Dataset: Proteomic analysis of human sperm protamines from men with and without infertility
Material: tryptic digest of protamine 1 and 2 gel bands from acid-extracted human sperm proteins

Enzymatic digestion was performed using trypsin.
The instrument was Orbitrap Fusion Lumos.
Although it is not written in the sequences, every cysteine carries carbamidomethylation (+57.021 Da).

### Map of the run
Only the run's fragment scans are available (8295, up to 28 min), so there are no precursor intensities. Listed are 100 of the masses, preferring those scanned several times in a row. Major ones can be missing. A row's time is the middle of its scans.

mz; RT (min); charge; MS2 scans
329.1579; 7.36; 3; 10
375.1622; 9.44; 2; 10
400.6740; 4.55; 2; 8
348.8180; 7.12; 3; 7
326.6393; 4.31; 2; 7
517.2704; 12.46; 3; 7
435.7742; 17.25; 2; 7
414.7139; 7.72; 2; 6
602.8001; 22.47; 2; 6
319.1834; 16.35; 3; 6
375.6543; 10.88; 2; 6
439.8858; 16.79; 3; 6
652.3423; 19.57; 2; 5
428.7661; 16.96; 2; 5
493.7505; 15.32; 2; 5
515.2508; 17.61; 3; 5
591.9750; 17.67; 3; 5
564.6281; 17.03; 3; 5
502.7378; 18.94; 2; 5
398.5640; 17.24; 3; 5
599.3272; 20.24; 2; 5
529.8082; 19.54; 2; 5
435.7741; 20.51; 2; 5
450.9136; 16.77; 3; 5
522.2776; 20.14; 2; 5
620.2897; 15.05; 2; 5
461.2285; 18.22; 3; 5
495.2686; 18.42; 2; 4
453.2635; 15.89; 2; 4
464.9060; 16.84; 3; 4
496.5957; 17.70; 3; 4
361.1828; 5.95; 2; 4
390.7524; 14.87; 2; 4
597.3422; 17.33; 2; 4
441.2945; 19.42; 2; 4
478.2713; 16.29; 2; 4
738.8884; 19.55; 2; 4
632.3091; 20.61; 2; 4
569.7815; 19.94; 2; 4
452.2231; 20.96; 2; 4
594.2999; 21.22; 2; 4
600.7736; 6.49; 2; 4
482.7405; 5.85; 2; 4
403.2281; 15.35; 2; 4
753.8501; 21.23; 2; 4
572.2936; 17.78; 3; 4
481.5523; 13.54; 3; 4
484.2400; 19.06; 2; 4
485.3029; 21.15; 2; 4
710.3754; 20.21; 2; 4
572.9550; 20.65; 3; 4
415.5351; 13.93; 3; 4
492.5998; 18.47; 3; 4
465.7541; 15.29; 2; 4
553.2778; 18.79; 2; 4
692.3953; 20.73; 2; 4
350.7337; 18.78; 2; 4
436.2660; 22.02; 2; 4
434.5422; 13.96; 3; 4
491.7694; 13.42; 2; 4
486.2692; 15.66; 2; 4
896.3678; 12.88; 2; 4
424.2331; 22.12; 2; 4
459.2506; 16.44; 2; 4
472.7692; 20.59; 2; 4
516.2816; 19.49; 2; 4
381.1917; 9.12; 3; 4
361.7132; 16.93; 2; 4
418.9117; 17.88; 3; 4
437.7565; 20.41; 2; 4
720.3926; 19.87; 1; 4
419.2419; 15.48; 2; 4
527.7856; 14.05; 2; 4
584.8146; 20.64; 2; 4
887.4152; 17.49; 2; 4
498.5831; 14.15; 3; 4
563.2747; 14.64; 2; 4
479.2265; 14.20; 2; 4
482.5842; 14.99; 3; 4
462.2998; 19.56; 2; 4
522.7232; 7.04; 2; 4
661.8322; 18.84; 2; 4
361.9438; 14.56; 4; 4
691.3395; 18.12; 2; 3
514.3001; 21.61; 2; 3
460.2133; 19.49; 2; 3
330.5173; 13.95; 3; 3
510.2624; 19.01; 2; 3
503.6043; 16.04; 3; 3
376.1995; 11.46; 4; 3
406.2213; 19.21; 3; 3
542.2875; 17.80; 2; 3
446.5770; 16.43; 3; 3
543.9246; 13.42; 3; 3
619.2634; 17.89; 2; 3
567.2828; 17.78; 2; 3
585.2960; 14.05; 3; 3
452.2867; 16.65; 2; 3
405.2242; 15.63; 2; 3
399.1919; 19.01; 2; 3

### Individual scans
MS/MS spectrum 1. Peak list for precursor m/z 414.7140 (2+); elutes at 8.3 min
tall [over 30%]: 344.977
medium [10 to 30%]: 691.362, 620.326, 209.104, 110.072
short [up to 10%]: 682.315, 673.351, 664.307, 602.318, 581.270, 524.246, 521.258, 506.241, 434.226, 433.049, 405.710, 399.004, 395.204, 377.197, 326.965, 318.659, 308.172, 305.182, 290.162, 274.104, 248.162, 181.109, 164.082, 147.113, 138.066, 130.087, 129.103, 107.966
Call: HAVSEGTK
Assignment confidence: 0.99
Interpreted peaks: y1 147.113 | y2 248.162 | y3 305.182 | y4 434.226 | y5 521.258 | y6 620.326 | y7 691.362 | b2 209.104 | b3 308.172 | b4 395.204 | b5 524.246 | b6 581.270 | b7 682.315 | y1-H2O 129.103 | y1-NH3 130.087 | y6-H2O 602.318 | y7-H2O 673.351 | b3-H2O 290.162 | b4-H2O 377.197 | b5-H2O 506.241 | b7-H2O 664.307 | a2 181.109 | parent-H2O²⁺ 405.710 | int SEG 274.104 | immonium H 110.072

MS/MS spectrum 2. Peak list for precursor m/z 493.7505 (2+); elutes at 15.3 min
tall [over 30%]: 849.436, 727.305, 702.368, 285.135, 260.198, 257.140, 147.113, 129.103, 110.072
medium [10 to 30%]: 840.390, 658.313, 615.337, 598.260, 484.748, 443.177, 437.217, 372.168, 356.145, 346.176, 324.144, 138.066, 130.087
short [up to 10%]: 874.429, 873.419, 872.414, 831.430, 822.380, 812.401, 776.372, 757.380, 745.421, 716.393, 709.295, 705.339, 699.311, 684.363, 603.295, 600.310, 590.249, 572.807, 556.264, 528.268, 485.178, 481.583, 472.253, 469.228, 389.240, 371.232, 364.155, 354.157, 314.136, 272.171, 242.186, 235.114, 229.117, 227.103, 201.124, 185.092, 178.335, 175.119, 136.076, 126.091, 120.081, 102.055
Call: HFSPEELK
Assignment confidence: 0.99
Interpreted peaks: y1 147.113 | y2 260.198 | y3 389.240 | y5 615.337 | y6 702.368 | y7 849.436 | b2 285.135 | b3 372.168 | b4²⁺ 235.114 | b5 598.260 | b6 727.305 | b6²⁺ 364.155 | b7 840.390 | y1-H2O 129.103 | y1-NH3 130.087 | y2-H2O 242.186 | y3-H2O 371.232 | y6-H2O 684.363 | y7-H2O 831.430 | b3-H2O 354.157 | b6-H2O 709.295 | b7-H2O 822.380 | a2 257.140 | a6 699.311 | parent-H2O²⁺ 484.748 | int SP 185.092 | int PE 227.103 | int SPE 314.136 | int PEE 356.145 | int SPEE 443.177 | int PEEL 469.228 | immonium E 102.055 | immonium H 110.072 | immonium F 120.081

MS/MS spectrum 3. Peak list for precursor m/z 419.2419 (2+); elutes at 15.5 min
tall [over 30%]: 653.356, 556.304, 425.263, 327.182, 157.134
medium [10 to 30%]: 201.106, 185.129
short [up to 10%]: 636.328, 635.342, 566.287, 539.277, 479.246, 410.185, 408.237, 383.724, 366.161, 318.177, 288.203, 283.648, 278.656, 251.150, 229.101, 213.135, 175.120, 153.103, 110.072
Call: ALPMHIR
Assignment confidence: 0.99
Interpreted peaks: y1 175.120 | y2 288.203 | y3 425.263 | y4 556.304 | y4²⁺ 278.656 | y5 653.356 | y5²⁺ 327.182 | y6²⁺ 383.724 | b2 185.129 | y3-NH3 408.237 | y4-NH3 539.277 | y5-NH3 636.328 | a2 157.134 | int PM-CO 201.106 | int PM 229.101 | int HI 251.150 | int PMH 366.161 | int LPMH 479.246 | immonium H 110.072

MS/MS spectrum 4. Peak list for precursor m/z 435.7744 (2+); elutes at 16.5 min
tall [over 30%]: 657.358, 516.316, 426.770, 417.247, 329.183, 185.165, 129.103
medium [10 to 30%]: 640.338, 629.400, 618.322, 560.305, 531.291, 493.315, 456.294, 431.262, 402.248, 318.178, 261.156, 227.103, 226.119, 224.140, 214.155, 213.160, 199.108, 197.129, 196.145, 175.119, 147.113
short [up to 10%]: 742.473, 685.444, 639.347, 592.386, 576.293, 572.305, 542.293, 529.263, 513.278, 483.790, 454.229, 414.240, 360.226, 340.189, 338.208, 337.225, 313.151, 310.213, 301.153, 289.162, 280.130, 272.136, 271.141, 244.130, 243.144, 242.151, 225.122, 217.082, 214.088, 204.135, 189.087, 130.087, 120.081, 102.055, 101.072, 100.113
Call: QLIVGVNK
Assignment confidence: 0.99
Interpreted peaks: y1 147.113 | y2 261.156 | y3 360.226 | y4 417.247 | y5 516.316 | y6 629.400 | b2 242.151 | y1-H2O 129.103 | y1-NH3 130.087 | y2-H2O 243.144 | y2-NH3 244.130 | b2-H2O 224.140 | b2-NH3 225.122 | b3-H2O 337.225 | b3-NH3 338.208 | b5-H2O 493.315 | b6-H2O 592.386 | a1 101.072 | a2 214.155 | parent-H2O²⁺ 426.770 | int GVN 271.141
Likely interfering peptide: NSKIEISELNR, 3+, precursor 434.91. Ions: y1 175.119 | y2 289.162 | y3 402.248 | y4 531.291 | b5 572.305 | y5 618.322

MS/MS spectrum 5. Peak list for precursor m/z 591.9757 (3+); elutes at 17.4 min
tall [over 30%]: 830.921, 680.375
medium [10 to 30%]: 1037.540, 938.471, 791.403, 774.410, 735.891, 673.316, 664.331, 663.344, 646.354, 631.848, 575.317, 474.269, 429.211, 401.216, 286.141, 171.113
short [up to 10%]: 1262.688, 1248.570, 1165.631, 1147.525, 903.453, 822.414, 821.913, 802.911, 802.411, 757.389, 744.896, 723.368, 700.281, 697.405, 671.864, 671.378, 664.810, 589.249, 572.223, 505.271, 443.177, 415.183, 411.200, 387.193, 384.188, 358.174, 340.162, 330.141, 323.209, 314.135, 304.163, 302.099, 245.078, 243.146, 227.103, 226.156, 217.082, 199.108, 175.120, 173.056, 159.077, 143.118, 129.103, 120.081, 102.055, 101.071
Call: IGDEPPKVFQASTQTR
Assignment confidence: 0.99
Interpreted peaks: y1 175.120 | y4 505.271 | y6 663.344 | y7 791.403 | y8 938.471 | y9 1037.540 | y10 1165.631 | y11 1262.688 | y11²⁺ 631.848 | y12²⁺ 680.375 | y13²⁺ 744.896 | y14²⁺ 802.411 | y15²⁺ 830.921 | b2 171.113 | b3 286.141 | b4 415.183 | y12-NH3²⁺ 671.864 | y13-H2O²⁺ 735.891 | y15-H2O²⁺ 821.913 | y15-NH3²⁺ 822.414 | a2 143.118 | int AS 159.077 | int GD 173.056 | int EP-CO 199.108 | int DE-CO 217.082 | int PK 226.156 | int EP 227.103 | int DE 245.078 | int GDE 302.099 | int PPK 323.209 | int PPKVFQ 697.405 | immonium Q 101.071 | immonium E 102.055 | immonium F 120.081 | y14²⁺ isotope 802.911

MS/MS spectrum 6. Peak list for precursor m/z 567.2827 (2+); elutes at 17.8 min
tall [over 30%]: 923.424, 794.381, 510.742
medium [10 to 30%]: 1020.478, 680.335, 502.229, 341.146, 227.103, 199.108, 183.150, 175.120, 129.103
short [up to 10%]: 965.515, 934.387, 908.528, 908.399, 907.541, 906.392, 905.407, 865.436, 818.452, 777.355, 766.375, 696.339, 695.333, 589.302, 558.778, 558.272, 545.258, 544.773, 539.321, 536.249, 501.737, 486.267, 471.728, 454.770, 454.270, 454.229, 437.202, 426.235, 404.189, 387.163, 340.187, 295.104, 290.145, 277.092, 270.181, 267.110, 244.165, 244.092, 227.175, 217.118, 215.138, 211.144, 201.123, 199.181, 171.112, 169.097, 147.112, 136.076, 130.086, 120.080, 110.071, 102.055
Call: LPENLYNDR
Assignment confidence: 0.99
Interpreted peaks: y1 175.120 | y2 290.145 | y3 404.189 | y5 680.335 | y6 794.381 | y7 923.424 | y8 1020.478 | y8²⁺ 510.742 | b2 211.144 | b3 340.187 | b4 454.229 | y3-NH3 387.163 | y6-NH3 777.355 | y7-H2O 905.407 | y7-NH3 906.392 | y8-H2O²⁺ 501.737 | y8-NH3²⁺ 502.229 | b4-NH3 437.202 | a2 183.150 | a4 426.235 | parent-H2O²⁺ 558.272 | int PE-CO 199.108 | int PE 227.103 | int EN 244.092 | int PEN 341.146 | immonium E 102.055 | immonium Y 136.076

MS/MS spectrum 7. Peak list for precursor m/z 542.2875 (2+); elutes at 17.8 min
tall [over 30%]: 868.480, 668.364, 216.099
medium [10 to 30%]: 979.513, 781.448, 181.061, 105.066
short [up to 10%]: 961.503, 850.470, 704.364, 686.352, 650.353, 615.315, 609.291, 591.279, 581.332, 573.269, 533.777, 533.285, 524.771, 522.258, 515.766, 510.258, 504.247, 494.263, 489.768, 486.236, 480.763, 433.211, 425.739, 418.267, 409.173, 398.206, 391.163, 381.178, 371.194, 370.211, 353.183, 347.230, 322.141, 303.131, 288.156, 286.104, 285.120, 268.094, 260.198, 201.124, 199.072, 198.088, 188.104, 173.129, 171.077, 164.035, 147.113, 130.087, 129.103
Call: SQSLSYASLK
Assignment confidence: 0.99
Interpreted peaks: y1 147.113 | y2 260.198 | y3 347.230 | y4 418.267 | y5 581.332 | y6 668.364 | y7 781.448 | y8 868.480 | b2 216.099 | b3 303.131 | y1-H2O 129.103 | y1-NH3 130.087 | y6-H2O 650.353 | y8-H2O 850.470 | y8-H2O²⁺ 425.739 | y9-NH3 979.513 | y9-H2O²⁺ 489.768 | b2-H2O 198.088 | b2-NH3 199.072 | b3-H2O 285.120 | b3-NH3 286.104 | b4-H2O 398.206 | a2 188.104 | parent-H2O²⁺ 533.285 | parent-NH3²⁺ 533.777 | int SL-CO 173.129 | int SL 201.124 | int SLS 288.156 | int SYA 322.141 | int SYAS 409.173

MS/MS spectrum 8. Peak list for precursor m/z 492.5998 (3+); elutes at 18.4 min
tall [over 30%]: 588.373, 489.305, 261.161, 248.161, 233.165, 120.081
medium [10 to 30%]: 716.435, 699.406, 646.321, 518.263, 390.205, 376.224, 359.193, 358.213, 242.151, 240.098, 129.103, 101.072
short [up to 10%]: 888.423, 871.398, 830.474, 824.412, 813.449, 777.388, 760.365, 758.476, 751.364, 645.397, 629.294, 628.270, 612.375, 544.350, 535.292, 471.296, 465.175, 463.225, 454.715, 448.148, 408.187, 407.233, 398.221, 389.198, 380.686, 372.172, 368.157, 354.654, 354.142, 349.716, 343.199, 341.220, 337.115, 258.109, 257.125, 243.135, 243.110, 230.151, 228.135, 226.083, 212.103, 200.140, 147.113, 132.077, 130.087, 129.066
Call: FLEQQNQVLQTK
Assignment confidence: 0.99
Interpreted peaks: y1 147.113 | y2 248.161 | y3 376.224 | y4 489.305 | y5 588.373 | y6 716.435 | y7 830.474 | b2 261.161 | b3 390.205 | b4 518.263 | b5 646.321 | b6 760.365 | b7 888.423 | y1-H2O 129.103 | y1-NH3 130.087 | y2-H2O 230.151 | y3-H2O 358.213 | y3-NH3 359.193 | y4-H2O 471.296 | y6-NH3 699.406 | y6-H2O²⁺ 349.716 | y7-NH3 813.449 | y7-NH3²⁺ 407.233 | y9-NH3²⁺ 535.292 | b5-NH3 629.294 | b7-NH3 871.398 | a2 233.165 | int QV-CO 200.140 | int QV 228.135 | int EQ-H2O 240.098 | int LQ 242.151 | int QN 243.110 | int LE 243.135 | int QQ 257.125 | int EQ 258.109 | int QVL 341.220 | int LQT 343.199 | immonium Q 101.072 | immonium F 120.081

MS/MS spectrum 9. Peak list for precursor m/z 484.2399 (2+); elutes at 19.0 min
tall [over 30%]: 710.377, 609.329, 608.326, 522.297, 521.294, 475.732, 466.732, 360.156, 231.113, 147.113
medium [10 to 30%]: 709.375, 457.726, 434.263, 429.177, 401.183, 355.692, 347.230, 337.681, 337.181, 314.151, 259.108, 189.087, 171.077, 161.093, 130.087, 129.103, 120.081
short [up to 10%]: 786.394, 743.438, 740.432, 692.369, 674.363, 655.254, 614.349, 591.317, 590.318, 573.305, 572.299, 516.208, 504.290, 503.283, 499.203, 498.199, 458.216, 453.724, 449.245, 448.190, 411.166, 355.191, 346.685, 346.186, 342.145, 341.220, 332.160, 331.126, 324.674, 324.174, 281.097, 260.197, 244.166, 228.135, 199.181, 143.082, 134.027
Call: [Gln->pyro-Glu]-QFTSSSSIK
Assignment confidence: 0.99
Interpreted peaks: y1 147.113 | y2 260.197 | y3 347.230 | y4 434.263 | y5 521.294 | y6 608.326 | y7 709.375 | y7²⁺ 355.191 | b2 259.108 | b3 360.156 | y1-H2O 129.103 | y1-NH3 130.087 | y5-H2O 503.283 | y6-H2O 590.318 | y7-H2O²⁺ 346.186 | b3-H2O 342.145 | b4-H2O 429.177 | b5-H2O 516.208 | a2 231.113 | a3 332.160 | parent-NH3²⁺ 475.732 | int TS-CO 161.093 | int TS-H2O 171.077 | int TS 189.087 | immonium F 120.081

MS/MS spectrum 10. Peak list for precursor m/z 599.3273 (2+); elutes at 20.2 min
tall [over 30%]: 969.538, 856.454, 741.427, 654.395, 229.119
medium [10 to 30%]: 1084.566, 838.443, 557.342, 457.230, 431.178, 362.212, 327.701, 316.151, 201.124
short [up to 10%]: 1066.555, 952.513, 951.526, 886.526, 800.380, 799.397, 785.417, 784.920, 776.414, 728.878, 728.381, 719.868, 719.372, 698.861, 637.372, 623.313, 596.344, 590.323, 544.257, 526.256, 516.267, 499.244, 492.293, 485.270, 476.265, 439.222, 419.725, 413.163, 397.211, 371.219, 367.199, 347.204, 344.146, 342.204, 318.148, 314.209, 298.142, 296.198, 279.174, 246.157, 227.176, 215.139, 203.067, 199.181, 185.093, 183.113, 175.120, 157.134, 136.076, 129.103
Call: LDIDSPPITAR
Assignment confidence: 0.99
Interpreted peaks: y1 175.120 | y2 246.157 | y3 347.204 | y5 557.342 | y5²⁺ 279.174 | y6 654.395 | y6²⁺ 327.701 | y7 741.427 | y7²⁺ 371.219 | y8 856.454 | y9 969.538 | y9²⁺ 485.270 | y10 1084.566 | b2 229.119 | b3 342.204 | b4 457.230 | b5 544.257 | y6-NH3 637.372 | y7-H2O²⁺ 362.212 | y8-H2O 838.443 | y8-H2O²⁺ 419.725 | y9-H2O 951.526 | y9-H2O²⁺ 476.265 | y10-H2O 1066.555 | b4-H2O 439.222 | b5-H2O 526.256 | a2 201.124 | a3 314.209 | a5 516.267 | parent-H2O²⁺ 590.323 | int SP 185.093 | int DS 203.067 | int IT 215.139 | int IDS-H2O 298.142 | int IDS 316.151 | int DID 344.146 | int DIDS 431.178

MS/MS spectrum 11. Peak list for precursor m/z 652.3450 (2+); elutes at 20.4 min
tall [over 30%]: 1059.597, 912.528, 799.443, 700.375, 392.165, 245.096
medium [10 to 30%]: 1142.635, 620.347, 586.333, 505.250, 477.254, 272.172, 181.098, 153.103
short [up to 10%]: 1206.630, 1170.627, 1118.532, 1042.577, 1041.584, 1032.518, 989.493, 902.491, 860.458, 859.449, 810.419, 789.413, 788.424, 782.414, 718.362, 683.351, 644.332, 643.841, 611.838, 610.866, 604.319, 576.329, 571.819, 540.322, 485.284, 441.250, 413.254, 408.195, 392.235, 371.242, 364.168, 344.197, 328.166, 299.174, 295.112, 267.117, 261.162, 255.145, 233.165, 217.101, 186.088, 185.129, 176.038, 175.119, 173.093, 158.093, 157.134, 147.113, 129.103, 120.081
Call: PM[Oxidation]FIVNTNVPR
Assignment confidence: 0.99
Interpreted peaks: y1 175.119 | y2 272.172 | y3 371.242 | y4 485.284 | y5 586.333 | y6 700.375 | y7 799.443 | y8 912.528 | y9 1059.597 | y10 1206.630 | b2 245.096 | b3 392.165 | b4 505.250 | b5 604.319 | b6 718.362 | b9 1032.518 | y1-NH3 158.093 | y2-NH3 255.145 | y6-NH3 683.351 | y7-NH3 782.414 | y9-H2O 1041.584 | y9-NH3 1042.577 | y10-CH4SO 1142.635 | b2-CH4SO 181.098 | b3-CH4SO 328.166 | b4-CH4SO 441.250 | b5-CH4SO 540.322 | a2 217.101 | a3 364.168 | a4 477.254 | parent-CH4SO²⁺ 620.347 | int FI-CO 233.165 | int FI 261.162 | int M[Oxidation]F-CO 267.117 | int M[Oxidation]F 295.112 | int M[Oxidation]FI 408.195 | immonium F 120.081

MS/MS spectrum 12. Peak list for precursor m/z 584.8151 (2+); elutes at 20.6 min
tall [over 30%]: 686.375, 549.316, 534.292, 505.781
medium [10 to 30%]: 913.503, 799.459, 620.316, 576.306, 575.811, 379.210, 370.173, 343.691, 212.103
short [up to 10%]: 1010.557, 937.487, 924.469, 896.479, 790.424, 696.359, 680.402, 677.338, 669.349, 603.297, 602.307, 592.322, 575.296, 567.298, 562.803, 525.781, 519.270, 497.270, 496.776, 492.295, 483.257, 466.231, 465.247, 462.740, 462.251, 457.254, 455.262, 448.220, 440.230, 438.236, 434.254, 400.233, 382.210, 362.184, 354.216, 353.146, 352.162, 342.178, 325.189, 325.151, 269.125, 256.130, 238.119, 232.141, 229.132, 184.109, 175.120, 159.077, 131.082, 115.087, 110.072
Call: TGPNLHGLFGR
Assignment confidence: 0.99
Interpreted peaks: y1 175.120 | y2 232.141 | y3 379.210 | y4 492.295 | y5 549.316 | y6 686.375 | y6²⁺ 343.691 | y7 799.459 | y7²⁺ 400.233 | y8 913.503 | y8²⁺ 457.254 | y9 1010.557 | y9²⁺ 505.781 | y10²⁺ 534.292 | b2 159.077 | b3 256.130 | b4 370.173 | b5 483.257 | b6 620.316 | b7 677.338 | b8 790.424 | b9 937.487 | y3-NH3 362.184 | y6-NH3 669.349 | y8-NH3 896.479 | y9-NH3²⁺ 497.270 | y10-NH3²⁺ 525.781 | b3-H2O 238.119 | b4-H2O 352.162 | b4-NH3 353.146 | b5-H2O 465.247 | b5-NH3 466.231 | b6-H2O 602.307 | a2 131.082 | a4 342.178 | a5 455.262 | a6 592.322 | parent-H2O²⁺ 575.811 | parent-NH3²⁺ 576.306 | int PN-CO 184.109 | int PN 212.103 | int GPN 269.125 | int PNL 325.189 | int GPNL 382.210 | int PNLHG 519.270 | immonium H 110.072

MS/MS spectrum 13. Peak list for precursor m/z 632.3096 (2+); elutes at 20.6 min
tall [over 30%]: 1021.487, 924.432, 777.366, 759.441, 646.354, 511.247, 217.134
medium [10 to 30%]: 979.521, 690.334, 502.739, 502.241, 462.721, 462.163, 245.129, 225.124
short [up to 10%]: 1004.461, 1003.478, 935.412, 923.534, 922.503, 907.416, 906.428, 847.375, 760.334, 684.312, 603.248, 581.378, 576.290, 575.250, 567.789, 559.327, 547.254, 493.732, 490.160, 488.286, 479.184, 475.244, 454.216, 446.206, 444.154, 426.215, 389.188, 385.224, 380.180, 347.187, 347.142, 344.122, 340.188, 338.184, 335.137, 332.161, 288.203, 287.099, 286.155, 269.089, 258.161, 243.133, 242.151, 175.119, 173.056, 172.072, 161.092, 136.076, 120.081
Call: [Acetyl]-SIPFSNTHYR
Assignment confidence: 0.99
Interpreted peaks: y1 175.119 | y2 338.184 | y3 475.244 | y4 576.290 | y5 690.334 | y6 777.366 | y6²⁺ 389.188 | y7 924.432 | y7²⁺ 462.721 | y8 1021.487 | y8²⁺ 511.247 | y9²⁺ 567.789 | b2 243.133 | b3 340.188 | y6-NH3 760.334 | y6-H2O²⁺ 380.180 | y7-H2O 906.428 | y7-NH3 907.416 | y8-H2O 1003.478 | y8-NH3 1004.461 | y8-H2O²⁺ 502.241 | y8-NH3²⁺ 502.739 | b2-H2O 225.124 | int PF-CO 217.134 | int PF 245.129 | int PFS 332.161 | int PFSN 446.206 | int PFSNT 547.254 | int PFSNTH 684.312 | immonium F 120.081 | immonium Y 136.076

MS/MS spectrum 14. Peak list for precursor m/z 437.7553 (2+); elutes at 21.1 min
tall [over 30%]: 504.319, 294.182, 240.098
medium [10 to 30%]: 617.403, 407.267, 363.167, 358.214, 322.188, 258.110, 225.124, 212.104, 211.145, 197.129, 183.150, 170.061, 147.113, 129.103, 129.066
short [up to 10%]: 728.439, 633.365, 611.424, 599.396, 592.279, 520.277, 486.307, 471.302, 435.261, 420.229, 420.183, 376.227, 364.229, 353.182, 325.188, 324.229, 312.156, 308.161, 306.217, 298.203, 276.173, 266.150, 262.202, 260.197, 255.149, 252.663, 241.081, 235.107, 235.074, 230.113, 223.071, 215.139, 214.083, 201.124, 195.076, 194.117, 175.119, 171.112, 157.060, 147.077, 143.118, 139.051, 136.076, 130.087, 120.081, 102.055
Call: EQLPIFK
Assignment confidence: 0.95
Interpreted peaks: y1 147.113 | y2 294.182 | y3 407.267 | y4 504.319 | y4²⁺ 252.663 | y5 617.403 | b2 258.110 | y1-H2O 129.103 | y1-NH3 130.087 | y2-H2O 276.173 | y4-H2O 486.307 | y6-NH3 728.439 | b2-H2O 240.098 | b2-NH3 241.081 | b3-H2O 353.182 | a1 102.055 | a2 230.113 | int LP-CO 183.150 | int LP 211.145 | int LPI 324.229 | int PIF 358.214 | int LPIF 471.302 | immonium F 120.081

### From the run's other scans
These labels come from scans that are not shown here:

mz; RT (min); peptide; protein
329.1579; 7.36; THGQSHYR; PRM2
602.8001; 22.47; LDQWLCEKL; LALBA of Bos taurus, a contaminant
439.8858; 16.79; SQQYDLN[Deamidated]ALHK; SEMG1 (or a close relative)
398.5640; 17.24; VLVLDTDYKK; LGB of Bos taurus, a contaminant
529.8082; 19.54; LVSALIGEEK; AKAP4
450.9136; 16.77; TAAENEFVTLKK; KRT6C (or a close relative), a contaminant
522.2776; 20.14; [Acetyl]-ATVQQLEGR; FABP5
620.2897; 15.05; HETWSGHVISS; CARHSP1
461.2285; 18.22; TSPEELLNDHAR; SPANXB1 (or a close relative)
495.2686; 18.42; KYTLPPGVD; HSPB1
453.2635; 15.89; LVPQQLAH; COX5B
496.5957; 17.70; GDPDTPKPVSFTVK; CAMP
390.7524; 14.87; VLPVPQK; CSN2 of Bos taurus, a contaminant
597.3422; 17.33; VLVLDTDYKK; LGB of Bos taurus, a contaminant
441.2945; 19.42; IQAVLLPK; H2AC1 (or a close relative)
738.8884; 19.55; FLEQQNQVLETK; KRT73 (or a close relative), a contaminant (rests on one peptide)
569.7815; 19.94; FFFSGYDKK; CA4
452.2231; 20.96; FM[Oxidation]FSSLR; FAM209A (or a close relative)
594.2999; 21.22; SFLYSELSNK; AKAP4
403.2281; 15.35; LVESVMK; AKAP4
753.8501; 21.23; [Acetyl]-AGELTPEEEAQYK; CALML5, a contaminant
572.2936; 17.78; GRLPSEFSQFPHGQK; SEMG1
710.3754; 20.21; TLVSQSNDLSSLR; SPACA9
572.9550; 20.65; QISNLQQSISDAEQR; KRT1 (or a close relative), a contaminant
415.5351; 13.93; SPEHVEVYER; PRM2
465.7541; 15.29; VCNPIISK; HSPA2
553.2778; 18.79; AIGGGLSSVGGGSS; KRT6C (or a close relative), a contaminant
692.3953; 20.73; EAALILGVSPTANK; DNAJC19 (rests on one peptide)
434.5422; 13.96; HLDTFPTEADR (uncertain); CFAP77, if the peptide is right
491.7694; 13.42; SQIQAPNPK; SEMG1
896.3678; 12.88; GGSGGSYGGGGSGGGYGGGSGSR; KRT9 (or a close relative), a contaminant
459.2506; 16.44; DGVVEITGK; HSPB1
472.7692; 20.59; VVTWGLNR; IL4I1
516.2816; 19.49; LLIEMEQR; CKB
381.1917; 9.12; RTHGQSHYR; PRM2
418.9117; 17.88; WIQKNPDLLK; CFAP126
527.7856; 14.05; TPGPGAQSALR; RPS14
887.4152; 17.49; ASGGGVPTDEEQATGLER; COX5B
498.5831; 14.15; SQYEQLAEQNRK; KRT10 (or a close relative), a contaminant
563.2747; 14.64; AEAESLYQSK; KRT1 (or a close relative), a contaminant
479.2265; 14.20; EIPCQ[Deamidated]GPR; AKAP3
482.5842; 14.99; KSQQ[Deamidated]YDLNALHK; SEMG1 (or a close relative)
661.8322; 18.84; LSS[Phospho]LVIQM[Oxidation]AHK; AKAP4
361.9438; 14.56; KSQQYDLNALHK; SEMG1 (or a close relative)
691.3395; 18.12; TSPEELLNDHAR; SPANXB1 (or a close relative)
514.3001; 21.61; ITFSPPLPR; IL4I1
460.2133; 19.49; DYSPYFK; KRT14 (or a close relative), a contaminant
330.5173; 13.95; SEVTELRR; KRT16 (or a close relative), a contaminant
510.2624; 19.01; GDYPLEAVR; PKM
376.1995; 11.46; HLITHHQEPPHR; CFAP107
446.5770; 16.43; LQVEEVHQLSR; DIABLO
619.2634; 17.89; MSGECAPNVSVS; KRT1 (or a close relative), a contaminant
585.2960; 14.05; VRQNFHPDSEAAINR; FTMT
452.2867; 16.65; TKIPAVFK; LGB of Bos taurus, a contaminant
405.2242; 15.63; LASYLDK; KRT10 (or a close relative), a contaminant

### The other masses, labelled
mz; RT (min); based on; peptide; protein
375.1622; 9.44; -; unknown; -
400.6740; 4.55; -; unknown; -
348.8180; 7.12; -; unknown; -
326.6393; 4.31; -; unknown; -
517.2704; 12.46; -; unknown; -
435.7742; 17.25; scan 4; QLIVGVNK; EEF1A1 (or a close relative)
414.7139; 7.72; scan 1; HAVSEGTK; H2BC1 (or a close relative)
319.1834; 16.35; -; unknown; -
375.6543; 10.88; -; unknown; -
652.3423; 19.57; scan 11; PM[Oxidation]FIVNTNVPR; MIF
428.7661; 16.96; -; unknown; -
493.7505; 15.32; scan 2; HFSPEELK; CRYAB
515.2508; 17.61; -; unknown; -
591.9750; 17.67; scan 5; IGDEPPKVFQASTQTR; MLF1
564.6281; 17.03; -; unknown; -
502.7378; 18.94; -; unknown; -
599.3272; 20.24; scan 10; LDIDSPPITAR; PKM
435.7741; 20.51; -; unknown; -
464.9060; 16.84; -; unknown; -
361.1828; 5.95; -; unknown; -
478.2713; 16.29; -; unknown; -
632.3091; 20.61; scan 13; [Acetyl]-SIPFSNTHYR; SPA17
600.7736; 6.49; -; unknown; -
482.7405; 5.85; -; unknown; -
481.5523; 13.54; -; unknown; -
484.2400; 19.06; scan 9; [Gln->pyro-Glu]-QFTSSSSIK; KRT17 (or a close relative), a contaminant
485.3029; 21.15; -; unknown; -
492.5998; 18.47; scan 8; FLEQQNQVLQTK; KRT1 (or a close relative), a contaminant
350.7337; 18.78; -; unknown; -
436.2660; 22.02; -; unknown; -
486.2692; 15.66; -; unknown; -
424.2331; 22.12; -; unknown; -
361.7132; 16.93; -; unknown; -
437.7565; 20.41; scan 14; EQLPIFK; TFAM
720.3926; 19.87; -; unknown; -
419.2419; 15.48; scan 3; ALPMHIR; LGB of Bos taurus, a contaminant
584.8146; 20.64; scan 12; TGPNLHGLFGR; CYCS
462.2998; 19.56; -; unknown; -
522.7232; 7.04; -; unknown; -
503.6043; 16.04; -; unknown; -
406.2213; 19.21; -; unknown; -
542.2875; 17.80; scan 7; SQSLSYASLK; AKAP4
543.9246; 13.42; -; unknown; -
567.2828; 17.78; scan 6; LPENLYNDR; UQCRB
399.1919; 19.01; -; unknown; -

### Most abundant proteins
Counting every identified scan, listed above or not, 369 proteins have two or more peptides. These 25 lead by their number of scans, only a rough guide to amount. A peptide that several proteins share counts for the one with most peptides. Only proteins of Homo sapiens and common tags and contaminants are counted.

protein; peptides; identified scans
Semenogelin-1 (SEMG1, P04279); 54; 160
A-kinase anchor protein 4 (AKAP4, Q5JQC9); 63; 151
Keratin, type II cytoskeletal 1 (KRT1, P04264), a common contaminant; 65; 149
Keratin, type I cytoskeletal 14 (KRT14, P02533), a common contaminant; 42; 108
Semenogelin-2 (SEMG2, Q02383); 44; 90
Trypsin (P00761, Sus scrofa), a common contaminant; 33; 83
Keratin, type II cytoskeletal 6C (KRT6C, P48668) (or a close relative), a common contaminant; 35; 80
Keratin, type I cytoskeletal 9 (KRT9, P35527), a common contaminant; 35; 72
Keratin, type I cytoskeletal 10 (KRT10, P13645), a common contaminant; 33; 68
A-kinase anchor protein 3 (AKAP3, O75969); 33; 67
Protamine-2 (PRM2, P04554); 19; 64
Desmoplakin (DSP, P15924); 44; 59
IQ domain-containing protein N (IQCN, Q9H0B3); 35; 56
Keratin, type I cytoskeletal 16 (KRT16, P08779), a common contaminant; 27; 55
Beta-lactoglobulin (LGB, P02754, Bos taurus), a common contaminant; 23; 50
Keratin, type II cytoskeletal 2 epidermal (KRT2, P35908), a common contaminant; 23; 41
Keratin, type II cytoskeletal 5 (KRT5, P13647), a common contaminant; 20; 40
Cathelicidin antimicrobial peptide (CAMP, P49913); 14; 35
Heat shock protein beta-1 (HSPB1, P04792); 15; 33
Histone H2B type 1-A (H2BC1, Q96A08); 13; 32
Outer dense fiber protein 2 (ODF2, Q5BJF6); 16; 31
Sperm protein associated with the nucleus on the X chromosome B1 (SPANXB1, Q9NS25); 12; 31
Cytochrome c oxidase subunit 5B, mitochondrial (COX5B, P10606); 11; 28
Phosphoglycerate kinase 2 (PGK2, P07205); 18; 27
Heat shock-related 70 kDa protein 2 (HSPA2, P54652); 17; 27